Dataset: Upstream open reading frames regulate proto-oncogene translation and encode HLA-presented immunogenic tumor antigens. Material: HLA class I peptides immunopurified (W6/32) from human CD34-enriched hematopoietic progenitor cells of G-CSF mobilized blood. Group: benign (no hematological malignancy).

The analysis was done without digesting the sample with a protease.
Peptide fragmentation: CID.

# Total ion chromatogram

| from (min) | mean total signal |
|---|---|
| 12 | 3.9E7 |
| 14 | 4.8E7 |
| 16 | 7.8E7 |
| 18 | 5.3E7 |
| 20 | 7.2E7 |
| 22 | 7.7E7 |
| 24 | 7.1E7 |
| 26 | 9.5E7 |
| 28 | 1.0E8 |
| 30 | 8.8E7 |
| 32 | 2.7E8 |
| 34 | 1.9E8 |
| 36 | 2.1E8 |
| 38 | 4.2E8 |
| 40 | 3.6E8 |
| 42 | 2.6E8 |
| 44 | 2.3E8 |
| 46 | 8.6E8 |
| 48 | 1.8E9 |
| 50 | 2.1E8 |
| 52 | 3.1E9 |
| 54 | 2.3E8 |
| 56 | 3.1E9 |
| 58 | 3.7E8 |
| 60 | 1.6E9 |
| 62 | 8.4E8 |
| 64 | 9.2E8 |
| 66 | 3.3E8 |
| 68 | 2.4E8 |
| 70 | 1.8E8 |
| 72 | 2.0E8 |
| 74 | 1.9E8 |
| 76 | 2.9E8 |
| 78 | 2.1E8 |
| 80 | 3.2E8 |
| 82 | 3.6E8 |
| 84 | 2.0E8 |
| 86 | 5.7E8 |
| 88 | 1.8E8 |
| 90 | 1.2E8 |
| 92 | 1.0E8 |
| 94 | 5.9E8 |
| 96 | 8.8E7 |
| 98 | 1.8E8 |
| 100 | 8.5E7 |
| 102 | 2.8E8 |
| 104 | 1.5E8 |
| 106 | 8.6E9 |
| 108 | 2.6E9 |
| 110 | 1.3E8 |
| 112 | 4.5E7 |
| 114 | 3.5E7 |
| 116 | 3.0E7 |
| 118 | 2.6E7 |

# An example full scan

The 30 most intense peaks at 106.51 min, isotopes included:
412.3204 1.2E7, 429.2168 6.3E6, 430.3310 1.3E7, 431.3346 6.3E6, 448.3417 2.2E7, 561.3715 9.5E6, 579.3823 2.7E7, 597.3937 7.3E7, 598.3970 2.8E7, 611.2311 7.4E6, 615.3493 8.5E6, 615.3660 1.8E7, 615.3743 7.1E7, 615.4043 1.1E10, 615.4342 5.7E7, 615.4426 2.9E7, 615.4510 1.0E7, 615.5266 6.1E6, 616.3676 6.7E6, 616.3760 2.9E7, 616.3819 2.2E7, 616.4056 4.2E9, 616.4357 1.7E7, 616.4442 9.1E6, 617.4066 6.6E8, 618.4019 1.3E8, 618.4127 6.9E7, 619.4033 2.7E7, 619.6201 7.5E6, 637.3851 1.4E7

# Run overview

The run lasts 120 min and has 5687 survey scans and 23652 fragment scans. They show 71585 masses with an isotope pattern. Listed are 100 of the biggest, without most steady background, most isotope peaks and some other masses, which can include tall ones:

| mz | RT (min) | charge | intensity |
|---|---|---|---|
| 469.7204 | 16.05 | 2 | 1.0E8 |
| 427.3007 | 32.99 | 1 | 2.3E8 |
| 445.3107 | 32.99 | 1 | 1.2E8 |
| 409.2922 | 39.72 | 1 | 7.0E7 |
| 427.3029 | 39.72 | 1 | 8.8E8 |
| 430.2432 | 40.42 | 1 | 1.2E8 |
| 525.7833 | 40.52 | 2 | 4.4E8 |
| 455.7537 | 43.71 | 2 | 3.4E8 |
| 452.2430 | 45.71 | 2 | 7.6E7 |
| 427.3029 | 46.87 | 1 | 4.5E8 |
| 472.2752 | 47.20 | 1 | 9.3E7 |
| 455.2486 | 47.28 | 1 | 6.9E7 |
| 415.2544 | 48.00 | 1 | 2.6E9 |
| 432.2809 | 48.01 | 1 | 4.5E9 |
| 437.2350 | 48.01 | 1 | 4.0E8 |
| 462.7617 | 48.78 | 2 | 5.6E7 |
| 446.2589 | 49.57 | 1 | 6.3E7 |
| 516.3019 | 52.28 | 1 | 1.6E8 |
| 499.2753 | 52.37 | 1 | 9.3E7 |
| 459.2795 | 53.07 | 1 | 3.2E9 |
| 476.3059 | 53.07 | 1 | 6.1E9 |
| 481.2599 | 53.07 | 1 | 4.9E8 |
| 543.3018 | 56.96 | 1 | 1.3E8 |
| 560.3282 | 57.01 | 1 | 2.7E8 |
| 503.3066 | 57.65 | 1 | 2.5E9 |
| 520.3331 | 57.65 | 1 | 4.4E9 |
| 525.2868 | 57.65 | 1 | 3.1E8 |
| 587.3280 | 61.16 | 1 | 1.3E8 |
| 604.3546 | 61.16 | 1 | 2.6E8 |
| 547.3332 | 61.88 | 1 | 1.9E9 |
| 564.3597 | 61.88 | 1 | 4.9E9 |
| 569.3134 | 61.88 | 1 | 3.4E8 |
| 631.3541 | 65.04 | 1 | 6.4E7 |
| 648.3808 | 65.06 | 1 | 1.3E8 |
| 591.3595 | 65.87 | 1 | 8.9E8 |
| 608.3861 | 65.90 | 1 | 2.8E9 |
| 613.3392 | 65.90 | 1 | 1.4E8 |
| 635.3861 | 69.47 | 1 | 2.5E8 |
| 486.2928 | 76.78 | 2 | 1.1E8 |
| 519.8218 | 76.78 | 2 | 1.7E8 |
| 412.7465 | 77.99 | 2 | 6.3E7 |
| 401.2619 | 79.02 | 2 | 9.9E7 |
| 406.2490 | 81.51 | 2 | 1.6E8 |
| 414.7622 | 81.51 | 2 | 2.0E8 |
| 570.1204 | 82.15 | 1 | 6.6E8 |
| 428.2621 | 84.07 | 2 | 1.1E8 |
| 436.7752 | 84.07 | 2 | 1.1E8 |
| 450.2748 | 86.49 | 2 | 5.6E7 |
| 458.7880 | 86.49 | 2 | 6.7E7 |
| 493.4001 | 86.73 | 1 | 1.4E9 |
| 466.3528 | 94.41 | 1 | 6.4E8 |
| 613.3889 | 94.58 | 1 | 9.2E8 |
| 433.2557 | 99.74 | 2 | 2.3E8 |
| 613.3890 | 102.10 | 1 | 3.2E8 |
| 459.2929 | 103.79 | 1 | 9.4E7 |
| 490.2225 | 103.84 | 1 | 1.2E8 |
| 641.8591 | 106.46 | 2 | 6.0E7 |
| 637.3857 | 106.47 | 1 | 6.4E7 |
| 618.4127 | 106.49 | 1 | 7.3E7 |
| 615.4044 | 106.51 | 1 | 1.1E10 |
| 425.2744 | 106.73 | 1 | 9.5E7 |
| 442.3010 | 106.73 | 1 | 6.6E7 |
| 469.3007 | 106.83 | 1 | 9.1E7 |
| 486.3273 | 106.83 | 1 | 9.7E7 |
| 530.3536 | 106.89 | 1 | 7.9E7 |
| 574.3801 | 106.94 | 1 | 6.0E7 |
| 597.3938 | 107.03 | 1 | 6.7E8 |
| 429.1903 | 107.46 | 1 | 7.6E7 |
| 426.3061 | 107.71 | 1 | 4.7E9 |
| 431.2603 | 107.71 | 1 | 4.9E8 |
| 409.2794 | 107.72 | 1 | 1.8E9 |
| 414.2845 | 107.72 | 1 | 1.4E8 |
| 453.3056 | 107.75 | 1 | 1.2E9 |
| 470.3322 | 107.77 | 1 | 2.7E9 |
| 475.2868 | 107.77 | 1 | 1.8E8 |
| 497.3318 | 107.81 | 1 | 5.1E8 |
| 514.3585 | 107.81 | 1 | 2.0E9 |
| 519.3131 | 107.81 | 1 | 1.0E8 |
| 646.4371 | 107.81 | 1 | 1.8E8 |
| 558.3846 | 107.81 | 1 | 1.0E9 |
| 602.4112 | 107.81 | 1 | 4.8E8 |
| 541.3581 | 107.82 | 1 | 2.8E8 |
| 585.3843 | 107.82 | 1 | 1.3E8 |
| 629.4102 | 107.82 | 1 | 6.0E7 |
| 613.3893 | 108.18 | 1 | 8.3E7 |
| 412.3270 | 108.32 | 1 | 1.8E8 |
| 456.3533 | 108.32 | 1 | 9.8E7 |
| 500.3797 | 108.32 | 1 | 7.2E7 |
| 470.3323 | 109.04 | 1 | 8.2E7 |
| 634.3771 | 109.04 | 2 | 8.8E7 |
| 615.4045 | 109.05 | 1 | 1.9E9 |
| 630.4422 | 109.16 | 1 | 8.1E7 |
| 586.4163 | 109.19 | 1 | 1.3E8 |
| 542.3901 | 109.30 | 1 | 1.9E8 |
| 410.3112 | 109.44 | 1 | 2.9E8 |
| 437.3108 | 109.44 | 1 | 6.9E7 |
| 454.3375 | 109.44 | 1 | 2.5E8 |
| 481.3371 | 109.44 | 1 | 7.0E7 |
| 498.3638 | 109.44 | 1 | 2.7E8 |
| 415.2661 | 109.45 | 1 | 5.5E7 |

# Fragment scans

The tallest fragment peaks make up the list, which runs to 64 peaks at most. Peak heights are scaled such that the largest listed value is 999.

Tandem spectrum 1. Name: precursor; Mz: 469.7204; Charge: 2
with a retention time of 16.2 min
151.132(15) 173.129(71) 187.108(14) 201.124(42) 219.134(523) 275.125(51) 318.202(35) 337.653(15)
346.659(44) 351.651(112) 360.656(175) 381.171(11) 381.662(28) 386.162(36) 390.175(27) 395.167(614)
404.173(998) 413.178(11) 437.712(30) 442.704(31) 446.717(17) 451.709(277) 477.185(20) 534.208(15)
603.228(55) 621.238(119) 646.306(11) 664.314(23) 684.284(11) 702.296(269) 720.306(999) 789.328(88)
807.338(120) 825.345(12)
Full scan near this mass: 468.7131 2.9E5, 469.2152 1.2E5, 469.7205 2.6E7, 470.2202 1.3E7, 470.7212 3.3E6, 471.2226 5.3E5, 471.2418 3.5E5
Best candidate: HHSDGSVSL (confident)
From: Tapasin (TAPBP, O15533)
Peak identities: 187.108 -> int. SV; 201.124 -> y2-H2O; 219.134 -> y2; 275.125 -> b2; 318.202 -> y3; 351.651 -> b7-H2O^2; 360.656 -> b7^2; 395.167 -> b8-H2O^2; 404.173 -> b8^2; 477.185 -> b4; 534.208 -> b5; 603.228 -> b6-H2O; 621.238 -> b6; 646.306 -> y7-H2O; 664.314 -> y7; 702.296 -> b7-H2O; 720.306 -> b7; 789.328 -> b8-H2O; 807.338 -> b8

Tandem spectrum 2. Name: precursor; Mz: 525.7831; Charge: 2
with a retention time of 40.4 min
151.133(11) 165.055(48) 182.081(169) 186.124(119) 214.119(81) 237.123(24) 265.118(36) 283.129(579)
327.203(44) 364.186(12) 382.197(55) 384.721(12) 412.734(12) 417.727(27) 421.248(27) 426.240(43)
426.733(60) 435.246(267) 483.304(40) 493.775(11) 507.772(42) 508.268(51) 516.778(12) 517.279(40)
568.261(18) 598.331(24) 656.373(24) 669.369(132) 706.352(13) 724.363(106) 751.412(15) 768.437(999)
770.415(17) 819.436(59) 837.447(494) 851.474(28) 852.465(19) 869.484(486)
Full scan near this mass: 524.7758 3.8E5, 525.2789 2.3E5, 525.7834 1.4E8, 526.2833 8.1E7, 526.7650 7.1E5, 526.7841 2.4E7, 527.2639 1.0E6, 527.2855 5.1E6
Best candidate: NVIRDAVTY (confident)
From: Histone H4 (H4C1, P62805)
Peak identities: 182.081 -> y1; 186.124 -> a2; 214.119 -> b2; 265.118 -> y2-H2O; 283.129 -> y2; 327.203 -> b3; 364.186 -> y3-H2O; 382.197 -> y3; 384.721 -> b7^2; 426.240 -> b8-H2O^2; 426.733 -> b8-NH3^2; 435.246 -> b8^2; 483.304 -> b4; 516.778 -> prec-H2O^2; 568.261 -> y5; 598.331 -> b5; 669.369 -> b6; 706.352 -> y6-H2O; 724.363 -> y6; 751.412 -> b7-NH3; 768.437 -> b7; 819.436 -> y7-H2O; 837.447 -> y7; 851.474 -> b8-H2O; 852.465 -> b8-NH3; 869.484 -> b8

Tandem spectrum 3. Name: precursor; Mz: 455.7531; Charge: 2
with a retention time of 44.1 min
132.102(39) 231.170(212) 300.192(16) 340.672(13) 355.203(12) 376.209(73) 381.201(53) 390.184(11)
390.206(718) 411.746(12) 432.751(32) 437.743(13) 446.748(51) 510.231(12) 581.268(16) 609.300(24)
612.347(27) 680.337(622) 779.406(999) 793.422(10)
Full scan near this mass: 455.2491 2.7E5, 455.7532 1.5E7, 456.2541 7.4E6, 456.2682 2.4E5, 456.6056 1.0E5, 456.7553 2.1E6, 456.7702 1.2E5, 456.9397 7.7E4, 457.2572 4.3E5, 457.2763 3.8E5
Best candidate: SHIGDAVVI (confident)
From: Proliferating cell nuclear antigen (PCNA, P12004)
Peak identities: 132.102 -> y1; 231.170 -> y2; 340.672 -> b7^2; 381.201 -> b8-H2O^2; 390.206 -> b8^2; 446.748 -> prec-H2O^2; 510.231 -> b5; 581.268 -> b6; 680.337 -> b7; 779.406 -> b8

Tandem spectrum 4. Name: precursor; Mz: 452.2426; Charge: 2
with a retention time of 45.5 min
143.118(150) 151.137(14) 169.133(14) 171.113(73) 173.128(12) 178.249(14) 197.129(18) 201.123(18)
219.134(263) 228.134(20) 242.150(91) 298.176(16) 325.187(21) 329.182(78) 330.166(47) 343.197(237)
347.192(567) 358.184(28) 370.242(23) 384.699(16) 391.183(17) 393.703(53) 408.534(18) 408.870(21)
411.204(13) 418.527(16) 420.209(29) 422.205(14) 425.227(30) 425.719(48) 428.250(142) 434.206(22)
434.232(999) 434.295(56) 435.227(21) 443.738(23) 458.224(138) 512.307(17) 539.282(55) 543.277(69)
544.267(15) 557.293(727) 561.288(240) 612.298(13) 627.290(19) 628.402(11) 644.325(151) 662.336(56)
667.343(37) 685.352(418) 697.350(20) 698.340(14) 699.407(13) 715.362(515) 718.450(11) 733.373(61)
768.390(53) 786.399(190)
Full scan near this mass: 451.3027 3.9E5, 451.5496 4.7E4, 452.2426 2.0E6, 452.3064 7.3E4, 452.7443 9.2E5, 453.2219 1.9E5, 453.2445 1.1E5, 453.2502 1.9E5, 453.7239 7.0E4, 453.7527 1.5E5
Best candidate: GLATDVQTV (confident)
From: Proteasome subunit beta type-3 (PSMB3, P49720)
Peak identities: 143.118 -> a2; 171.113 -> b2; 201.123 -> y2-H2O; 219.134 -> y2; 228.134 -> int. VQ; 242.150 -> b3; 325.187 -> b4-H2O; 329.182 -> y3-H2O; 330.166 -> y3-NH3; 343.197 -> b4; 347.192 -> y3; 428.250 -> y4-H2O; 458.224 -> b5; 539.282 -> b6-H2O; 543.277 -> y5-H2O; 544.267 -> y5-NH3; 557.293 -> b6; 561.288 -> y5; 644.325 -> y6-H2O; 662.336 -> y6; 667.343 -> b7-H2O; 685.352 -> b7; 715.362 -> y7-H2O; 733.373 -> y7; 768.390 -> b8-H2O; 786.399 -> b8

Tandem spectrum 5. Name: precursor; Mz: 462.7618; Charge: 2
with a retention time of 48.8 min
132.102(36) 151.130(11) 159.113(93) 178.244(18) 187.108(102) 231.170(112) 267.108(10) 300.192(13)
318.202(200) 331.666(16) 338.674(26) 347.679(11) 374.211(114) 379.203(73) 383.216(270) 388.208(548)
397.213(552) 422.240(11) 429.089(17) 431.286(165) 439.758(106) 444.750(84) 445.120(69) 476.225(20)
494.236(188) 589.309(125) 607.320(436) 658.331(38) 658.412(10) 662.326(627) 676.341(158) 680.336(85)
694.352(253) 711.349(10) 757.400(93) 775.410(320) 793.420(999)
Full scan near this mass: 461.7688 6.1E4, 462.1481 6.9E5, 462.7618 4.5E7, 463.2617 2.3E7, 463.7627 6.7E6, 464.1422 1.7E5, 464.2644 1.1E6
Best candidate: EHAGVISVL (confident)
From: Ragulator complex protein LAMTOR5 (LAMTOR5, O43504)
Peak identities: 132.102 -> y1; 159.113 -> int. SV-CO; 187.108 -> int. SV; 231.170 -> y2; 267.108 -> b2; 300.192 -> y3-H2O; 318.202 -> y3; 338.674 -> b7-H2O^2; 347.679 -> b7^2; 388.208 -> b8-H2O^2; 397.213 -> b8^2; 431.286 -> y4; 476.225 -> b5-H2O; 494.236 -> b5; 589.309 -> b6-H2O; 607.320 -> b6; 658.412 -> y7; 676.341 -> b7-H2O; 694.352 -> b7; 775.410 -> b8-H2O; 793.420 -> b8

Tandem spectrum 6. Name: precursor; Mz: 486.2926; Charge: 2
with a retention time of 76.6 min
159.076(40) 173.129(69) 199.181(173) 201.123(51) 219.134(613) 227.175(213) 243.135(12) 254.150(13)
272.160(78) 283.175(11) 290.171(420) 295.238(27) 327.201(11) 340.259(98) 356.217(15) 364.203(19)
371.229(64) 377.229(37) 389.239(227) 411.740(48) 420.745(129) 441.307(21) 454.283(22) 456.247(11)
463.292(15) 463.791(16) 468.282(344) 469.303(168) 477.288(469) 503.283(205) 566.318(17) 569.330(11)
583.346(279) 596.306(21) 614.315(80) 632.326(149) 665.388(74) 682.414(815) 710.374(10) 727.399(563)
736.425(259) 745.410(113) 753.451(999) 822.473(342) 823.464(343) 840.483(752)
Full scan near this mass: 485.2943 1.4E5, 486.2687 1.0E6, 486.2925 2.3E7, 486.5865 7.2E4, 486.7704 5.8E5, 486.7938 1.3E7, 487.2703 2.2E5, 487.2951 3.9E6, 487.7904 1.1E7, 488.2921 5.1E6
Best candidate: LLIENVASL (confident)
From: Glutathione peroxidase 1 (GPX1, P07203)
Peak identities: 159.076 -> int. AS; 199.181 -> a2; 201.123 -> y2-H2O; 219.134 -> y2; 227.175 -> b2; 243.135 -> int. IE; 272.160 -> y3-H2O; 290.171 -> y3; 340.259 -> b3; 356.217 -> int. LIE; 371.229 -> y4-H2O; 389.239 -> y4; 441.307 -> a4; 456.247 -> int. IENV; 469.303 -> b4; 477.288 -> prec-H2O^2; 503.283 -> y5; 566.318 -> b5-NH3; 583.346 -> b5; 614.315 -> y6-H2O; 632.326 -> y6; 665.388 -> b6-NH3; 682.414 -> b6; 727.399 -> y7-H2O; 736.425 -> b7-NH3; 745.410 -> y7; 753.451 -> b7; 822.473 -> b8-H2O; 823.464 -> b8-NH3; 840.483 -> b8

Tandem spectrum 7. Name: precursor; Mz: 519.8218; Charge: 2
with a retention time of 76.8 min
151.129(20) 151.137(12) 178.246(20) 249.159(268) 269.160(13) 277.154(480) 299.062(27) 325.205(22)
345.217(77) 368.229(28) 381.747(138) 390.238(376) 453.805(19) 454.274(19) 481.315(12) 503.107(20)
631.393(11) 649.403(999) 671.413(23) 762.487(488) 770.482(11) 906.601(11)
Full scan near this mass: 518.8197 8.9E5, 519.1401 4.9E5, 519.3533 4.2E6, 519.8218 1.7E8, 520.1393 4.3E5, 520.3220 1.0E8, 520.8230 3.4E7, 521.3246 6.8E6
Best candidate: YLLPAIVHI (confident)
From: Probable ATP-dependent RNA helicase DDX5 (DDX5, P17844) (or a close relative)
Peak identities: 249.159 -> a2; 269.160 -> y2; 277.154 -> b2; 325.205 -> y6^2; 368.229 -> y3; 381.747 -> y7^2; 390.238 -> b3; 454.274 -> b8^2; 481.315 -> y4; 649.403 -> y6; 671.413 -> b6; 762.487 -> y7; 770.482 -> b7

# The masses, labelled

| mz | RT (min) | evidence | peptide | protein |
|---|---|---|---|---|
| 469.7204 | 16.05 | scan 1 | HHSDGSVSL | TAPBP |
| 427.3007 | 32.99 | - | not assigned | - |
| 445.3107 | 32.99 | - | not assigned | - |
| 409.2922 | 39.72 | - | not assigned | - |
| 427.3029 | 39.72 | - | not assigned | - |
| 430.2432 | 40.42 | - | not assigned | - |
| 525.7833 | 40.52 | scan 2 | NVIRDAVTY | H4C1 |
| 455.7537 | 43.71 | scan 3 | SHIGDAVVI | PCNA |
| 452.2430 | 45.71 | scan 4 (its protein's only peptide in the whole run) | GLATDVQTV | PSMB3 (rests on one peptide) |
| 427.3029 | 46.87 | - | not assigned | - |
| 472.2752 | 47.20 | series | likely a PEG-type polymer or detergent, in a series 44.026 Da apart in neutral mass | - |
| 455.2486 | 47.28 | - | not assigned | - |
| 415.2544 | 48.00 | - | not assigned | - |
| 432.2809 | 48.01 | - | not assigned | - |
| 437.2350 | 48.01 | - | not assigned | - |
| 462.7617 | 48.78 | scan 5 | EHAGVISVL | LAMTOR5 |
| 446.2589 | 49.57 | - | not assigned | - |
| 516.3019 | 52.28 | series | likely a PEG-type polymer or detergent, in a series 44.026 Da apart in neutral mass | - |
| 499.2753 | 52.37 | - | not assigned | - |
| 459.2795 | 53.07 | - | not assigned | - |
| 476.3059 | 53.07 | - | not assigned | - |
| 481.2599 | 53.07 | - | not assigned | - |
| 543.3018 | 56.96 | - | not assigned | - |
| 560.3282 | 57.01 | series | likely a PEG-type polymer or detergent, in a series 44.026 Da apart in neutral mass | - |
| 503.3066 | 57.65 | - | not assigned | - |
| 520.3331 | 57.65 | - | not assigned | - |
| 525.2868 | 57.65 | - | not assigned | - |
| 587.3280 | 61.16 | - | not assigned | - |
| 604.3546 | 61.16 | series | likely a PEG-type polymer or detergent, in a series 44.026 Da apart in neutral mass | - |
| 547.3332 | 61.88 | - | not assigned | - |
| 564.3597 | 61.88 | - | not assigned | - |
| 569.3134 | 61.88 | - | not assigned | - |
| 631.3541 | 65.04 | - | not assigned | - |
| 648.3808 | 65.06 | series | likely a PEG-type polymer or detergent, in a series 44.026 Da apart in neutral mass | - |
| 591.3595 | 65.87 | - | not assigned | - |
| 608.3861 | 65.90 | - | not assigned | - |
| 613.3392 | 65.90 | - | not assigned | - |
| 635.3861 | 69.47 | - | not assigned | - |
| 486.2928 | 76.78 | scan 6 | LLIENVASL | GPX1 |
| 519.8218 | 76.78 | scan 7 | YLLPAIVHI | DDX5 (or a close relative) |
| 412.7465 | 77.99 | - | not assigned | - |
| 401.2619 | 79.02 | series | likely a PEG-type polymer or detergent, in a series 44.026 Da apart in neutral mass | - |
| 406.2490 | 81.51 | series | likely a PEG-type polymer or detergent, in a series 44.026 Da apart in neutral mass | - |
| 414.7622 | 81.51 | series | likely a PEG-type polymer or detergent, in a series 44.026 Da apart in neutral mass | - |
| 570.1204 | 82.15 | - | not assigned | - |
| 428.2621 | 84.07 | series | likely a PEG-type polymer or detergent, in a series 44.026 Da apart in neutral mass | - |
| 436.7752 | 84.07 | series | likely a PEG-type polymer or detergent, in a series 44.026 Da apart in neutral mass | - |
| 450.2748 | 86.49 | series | likely a PEG-type polymer or detergent, in a series 44.026 Da apart in neutral mass | - |
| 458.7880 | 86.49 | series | likely a PEG-type polymer or detergent, in a series 44.026 Da apart in neutral mass | - |
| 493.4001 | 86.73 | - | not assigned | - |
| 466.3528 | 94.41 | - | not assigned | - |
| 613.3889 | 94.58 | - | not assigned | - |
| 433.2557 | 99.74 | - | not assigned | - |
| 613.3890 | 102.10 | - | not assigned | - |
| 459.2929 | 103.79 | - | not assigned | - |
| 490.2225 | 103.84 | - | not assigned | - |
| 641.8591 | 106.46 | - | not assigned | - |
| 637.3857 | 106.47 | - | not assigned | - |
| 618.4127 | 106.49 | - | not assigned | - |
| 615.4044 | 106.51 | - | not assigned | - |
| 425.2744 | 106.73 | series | likely a PEG-type polymer or detergent, in a series 44.026 Da apart in neutral mass | - |
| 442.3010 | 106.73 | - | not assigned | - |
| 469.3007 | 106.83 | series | likely a PEG-type polymer or detergent, in a series 44.026 Da apart in neutral mass | - |
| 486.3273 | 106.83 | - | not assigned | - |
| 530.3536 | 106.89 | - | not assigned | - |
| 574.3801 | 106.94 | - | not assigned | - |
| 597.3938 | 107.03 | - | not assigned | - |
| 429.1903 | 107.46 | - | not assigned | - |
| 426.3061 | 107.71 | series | likely a PEG-type polymer or detergent, in a series 44.026 Da apart in neutral mass | - |
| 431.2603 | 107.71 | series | likely a PEG-type polymer or detergent, in a series 44.026 Da apart in neutral mass | - |
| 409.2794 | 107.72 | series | likely a PEG-type polymer or detergent, in a series 44.026 Da apart in neutral mass | - |
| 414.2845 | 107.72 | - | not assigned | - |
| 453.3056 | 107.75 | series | likely a PEG-type polymer or detergent, in a series 44.026 Da apart in neutral mass | - |
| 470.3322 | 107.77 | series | likely a PEG-type polymer or detergent, in a series 44.026 Da apart in neutral mass | - |
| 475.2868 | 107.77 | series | likely a PEG-type polymer or detergent, in a series 44.026 Da apart in neutral mass | - |
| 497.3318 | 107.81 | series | likely a PEG-type polymer or detergent, in a series 44.026 Da apart in neutral mass | - |
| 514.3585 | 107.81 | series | likely a PEG-type polymer or detergent, in a series 44.026 Da apart in neutral mass | - |
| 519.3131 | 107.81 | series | likely a PEG-type polymer or detergent, in a series 44.026 Da apart in neutral mass | - |
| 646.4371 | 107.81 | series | likely a PEG-type polymer or detergent, in a series 44.026 Da apart in neutral mass | - |
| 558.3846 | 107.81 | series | likely a PEG-type polymer or detergent, in a series 44.026 Da apart in neutral mass | - |
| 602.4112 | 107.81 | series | likely a PEG-type polymer or detergent, in a series 44.026 Da apart in neutral mass | - |
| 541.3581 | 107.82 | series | likely a PEG-type polymer or detergent, in a series 44.026 Da apart in neutral mass | - |
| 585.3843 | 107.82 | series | likely a PEG-type polymer or detergent, in a series 44.026 Da apart in neutral mass | - |
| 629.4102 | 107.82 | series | likely a PEG-type polymer or detergent, in a series 44.026 Da apart in neutral mass | - |
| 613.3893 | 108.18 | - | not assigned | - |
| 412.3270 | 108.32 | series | likely a PEG-type polymer or detergent, in a series 44.026 Da apart in neutral mass | - |
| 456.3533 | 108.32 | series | likely a PEG-type polymer or detergent, in a series 44.026 Da apart in neutral mass | - |
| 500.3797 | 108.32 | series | likely a PEG-type polymer or detergent, in a series 44.026 Da apart in neutral mass | - |
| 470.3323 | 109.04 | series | likely a PEG-type polymer or detergent, in a series 44.026 Da apart in neutral mass | - |
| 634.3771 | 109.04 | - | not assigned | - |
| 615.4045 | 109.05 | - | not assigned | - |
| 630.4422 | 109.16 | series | likely a PEG-type polymer or detergent, in a series 44.026 Da apart in neutral mass | - |
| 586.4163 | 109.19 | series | likely a PEG-type polymer or detergent, in a series 44.026 Da apart in neutral mass | - |
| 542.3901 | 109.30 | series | likely a PEG-type polymer or detergent, in a series 44.026 Da apart in neutral mass | - |
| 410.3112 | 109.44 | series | likely a PEG-type polymer or detergent, in a series 44.026 Da apart in neutral mass | - |
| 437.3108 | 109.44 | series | likely a PEG-type polymer or detergent, in a series 44.026 Da apart in neutral mass | - |
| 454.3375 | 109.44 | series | likely a PEG-type polymer or detergent, in a series 44.026 Da apart in neutral mass | - |
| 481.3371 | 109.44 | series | likely a PEG-type polymer or detergent, in a series 44.026 Da apart in neutral mass | - |
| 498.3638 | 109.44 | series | likely a PEG-type polymer or detergent, in a series 44.026 Da apart in neutral mass | - |
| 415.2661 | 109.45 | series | likely a PEG-type polymer or detergent, in a series 44.026 Da apart in neutral mass | - |

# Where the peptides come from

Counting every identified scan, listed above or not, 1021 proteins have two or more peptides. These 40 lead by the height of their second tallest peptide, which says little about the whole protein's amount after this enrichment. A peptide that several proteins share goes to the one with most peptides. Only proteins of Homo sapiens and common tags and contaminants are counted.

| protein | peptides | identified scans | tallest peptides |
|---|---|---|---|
| Histone H2A type 1-D (H2AC7, P20671) (or a close relative) | 4 | 15 | 2.2E7 1.4E7 3.0E6 |
| AP-1 complex subunit beta-1 (AP1B1, Q10567) | 6 | 17 | 1.6E7 1.2E7 1.4E6 |
| Catenin beta-1 (CTNNB1, P35222) | 3 | 18 | 4.2E7 1.1E7 3.7E5 |
| Double-stranded RNA-specific adenosine deaminase (ADAR, P55265) | 3 | 16 | 1.6E7 9.7E6 4.4E6 |
| Nuclear pore complex protein Nup160 (NUP160, Q12769) | 7 | 23 | 1.2E7 9.5E6 5.5E6 |
| Proliferating cell nuclear antigen (PCNA, P12004) | 5 | 43 | 3.4E8 9.4E6 3.5E6 |
| Tubulin beta chain (TUBB, P07437) | 17 | 76 | 1.2E7 8.8E6 5.6E6 |
| Nucleolar RNA helicase 2 (DDX21, Q9NR30) | 6 | 17 | 4.0E7 7.9E6 5.7E5 |
| Poly(rC)-binding protein 2 (PCBP2, Q15366) | 3 | 55 | 4.3E7 7.4E6 5.2E5 |
| Histone H4 (H4C1, P62805) | 4 | 32 | 4.4E8 7.1E6 1.2E6 |
| Nuclear autoantigenic sperm protein (NASP, P49321) | 4 | 15 | 1.1E7 6.9E6 4.5E6 |
| DNA replication licensing factor MCM3 (MCM3, P25205) | 3 | 7 | 9.1E6 6.6E6 3.9E5 |
| Aldo-keto reductase family 1 member A1 (AKR1A1, P14550) | 4 | 18 | 8.2E6 6.3E6 1.5E6 |
| Actin, cytoplasmic 2 (ACTG1, P63261) (or a close relative) | 13 | 46 | 7.1E6 5.9E6 4.3E6 |
| Protein DEK (DEK, P35659) | 2 | 27 | 2.0E7 5.6E6 |
| Fermitin family homolog 3 (FERMT3, Q86UX7) | 2 | 8 | 4.5E7 5.4E6 |
| Heat shock cognate 71 kDa protein (HSPA8, P11142) | 11 | 24 | 2.9E7 5.1E6 3.5E6 |
| Transcriptional activator Myb (MYB, P10242) | 4 | 18 | 1.7E7 4.9E6 1.3E6 |
| Tapasin (TAPBP, O15533) | 3 | 28 | 1.0E8 4.8E6 4.6E5 |
| T-complex protein 1 subunit eta (CCT7, Q99832) | 8 | 18 | 1.6E7 4.8E6 2.2E6 |
| Targeting protein for Xklp2 (TPX2, Q9ULW0) | 2 | 8 | 1.0E7 4.8E6 |
| Microtubule-actin cross-linking factor 1, isoforms 1/2/3/4/5 (MACF1, Q9UPN3) | 17 | 40 | 1.7E7 4.6E6 2.7E6 |
| Spectrin beta chain, non-erythrocytic 1 (SPTBN1, Q01082) | 11 | 30 | 6.2E6 4.5E6 2.0E6 |
| Large ribosomal subunit protein uL29 (RPL35, P42766) | 2 | 18 | 3.9E7 4.4E6 |
| Tyrosine-protein kinase Lyn (LYN, P07948) | 2 | 12 | 1.8E7 4.4E6 |
| DNA topoisomerase 2-alpha (TOP2A, P11388) | 10 | 36 | 1.4E7 4.3E6 1.4E6 |
| Protein tyrosine phosphatase type IVA 1 (PTP4A1, Q93096) | 3 | 12 | 5.3E6 4.3E6 3.4E6 |
| Integrin beta-2 (ITGB2, P05107) | 5 | 16 | 1.3E7 4.2E6 3.4E6 |
| Small ribosomal subunit protein uS17 (RPS11, P62280) | 4 | 22 | 7.0E6 4.1E6 1.2E6 |
| Protein mono-ADP-ribosyltransferase PARP14 (PARP14, Q460N5) | 7 | 19 | 4.1E6 4.1E6 3.5E6 |
| Cyclin-dependent kinase 12 (CDK12, Q9NYV4) | 3 | 7 | 4.9E6 4.1E6 6.7E5 |
| Friend leukemia integration 1 transcription factor (FLI1, Q01543) | 3 | 11 | 7.4E6 4.0E6 1.7E6 |
| Cyclin-dependent kinase 9 (CDK9, P50750) | 2 | 9 | 4.4E6 4.0E6 |
| Neudesin (NENF, Q9UMX5) | 3 | 7 | 4.4E6 4.0E6 4.0E5 |
| GTP-binding nuclear protein Ran (RAN, P62826) | 4 | 23 | 4.9E6 3.9E6 5.0E5 |
| Nck-associated protein 1-like (NCKAP1L, P55160) | 7 | 16 | 1.9E7 3.9E6 9.8E5 |
| Neutrophil elastase (ELANE, P08246) | 3 | 16 | 4.4E6 3.9E6 9.7E5 |
| WD repeat-containing protein 1 (WDR1, O75083) | 5 | 11 | 8.2E6 3.9E6 1.4E6 |
| Kelch-like ECH-associated protein 1 (KEAP1, Q14145) | 3 | 10 | 5.8E6 3.9E6 2.8E6 |
| Ribonucleoside-diphosphate reductase large subunit (RRM1, P23921) | 3 | 8 | 5.5E6 3.9E6 4.1E5 |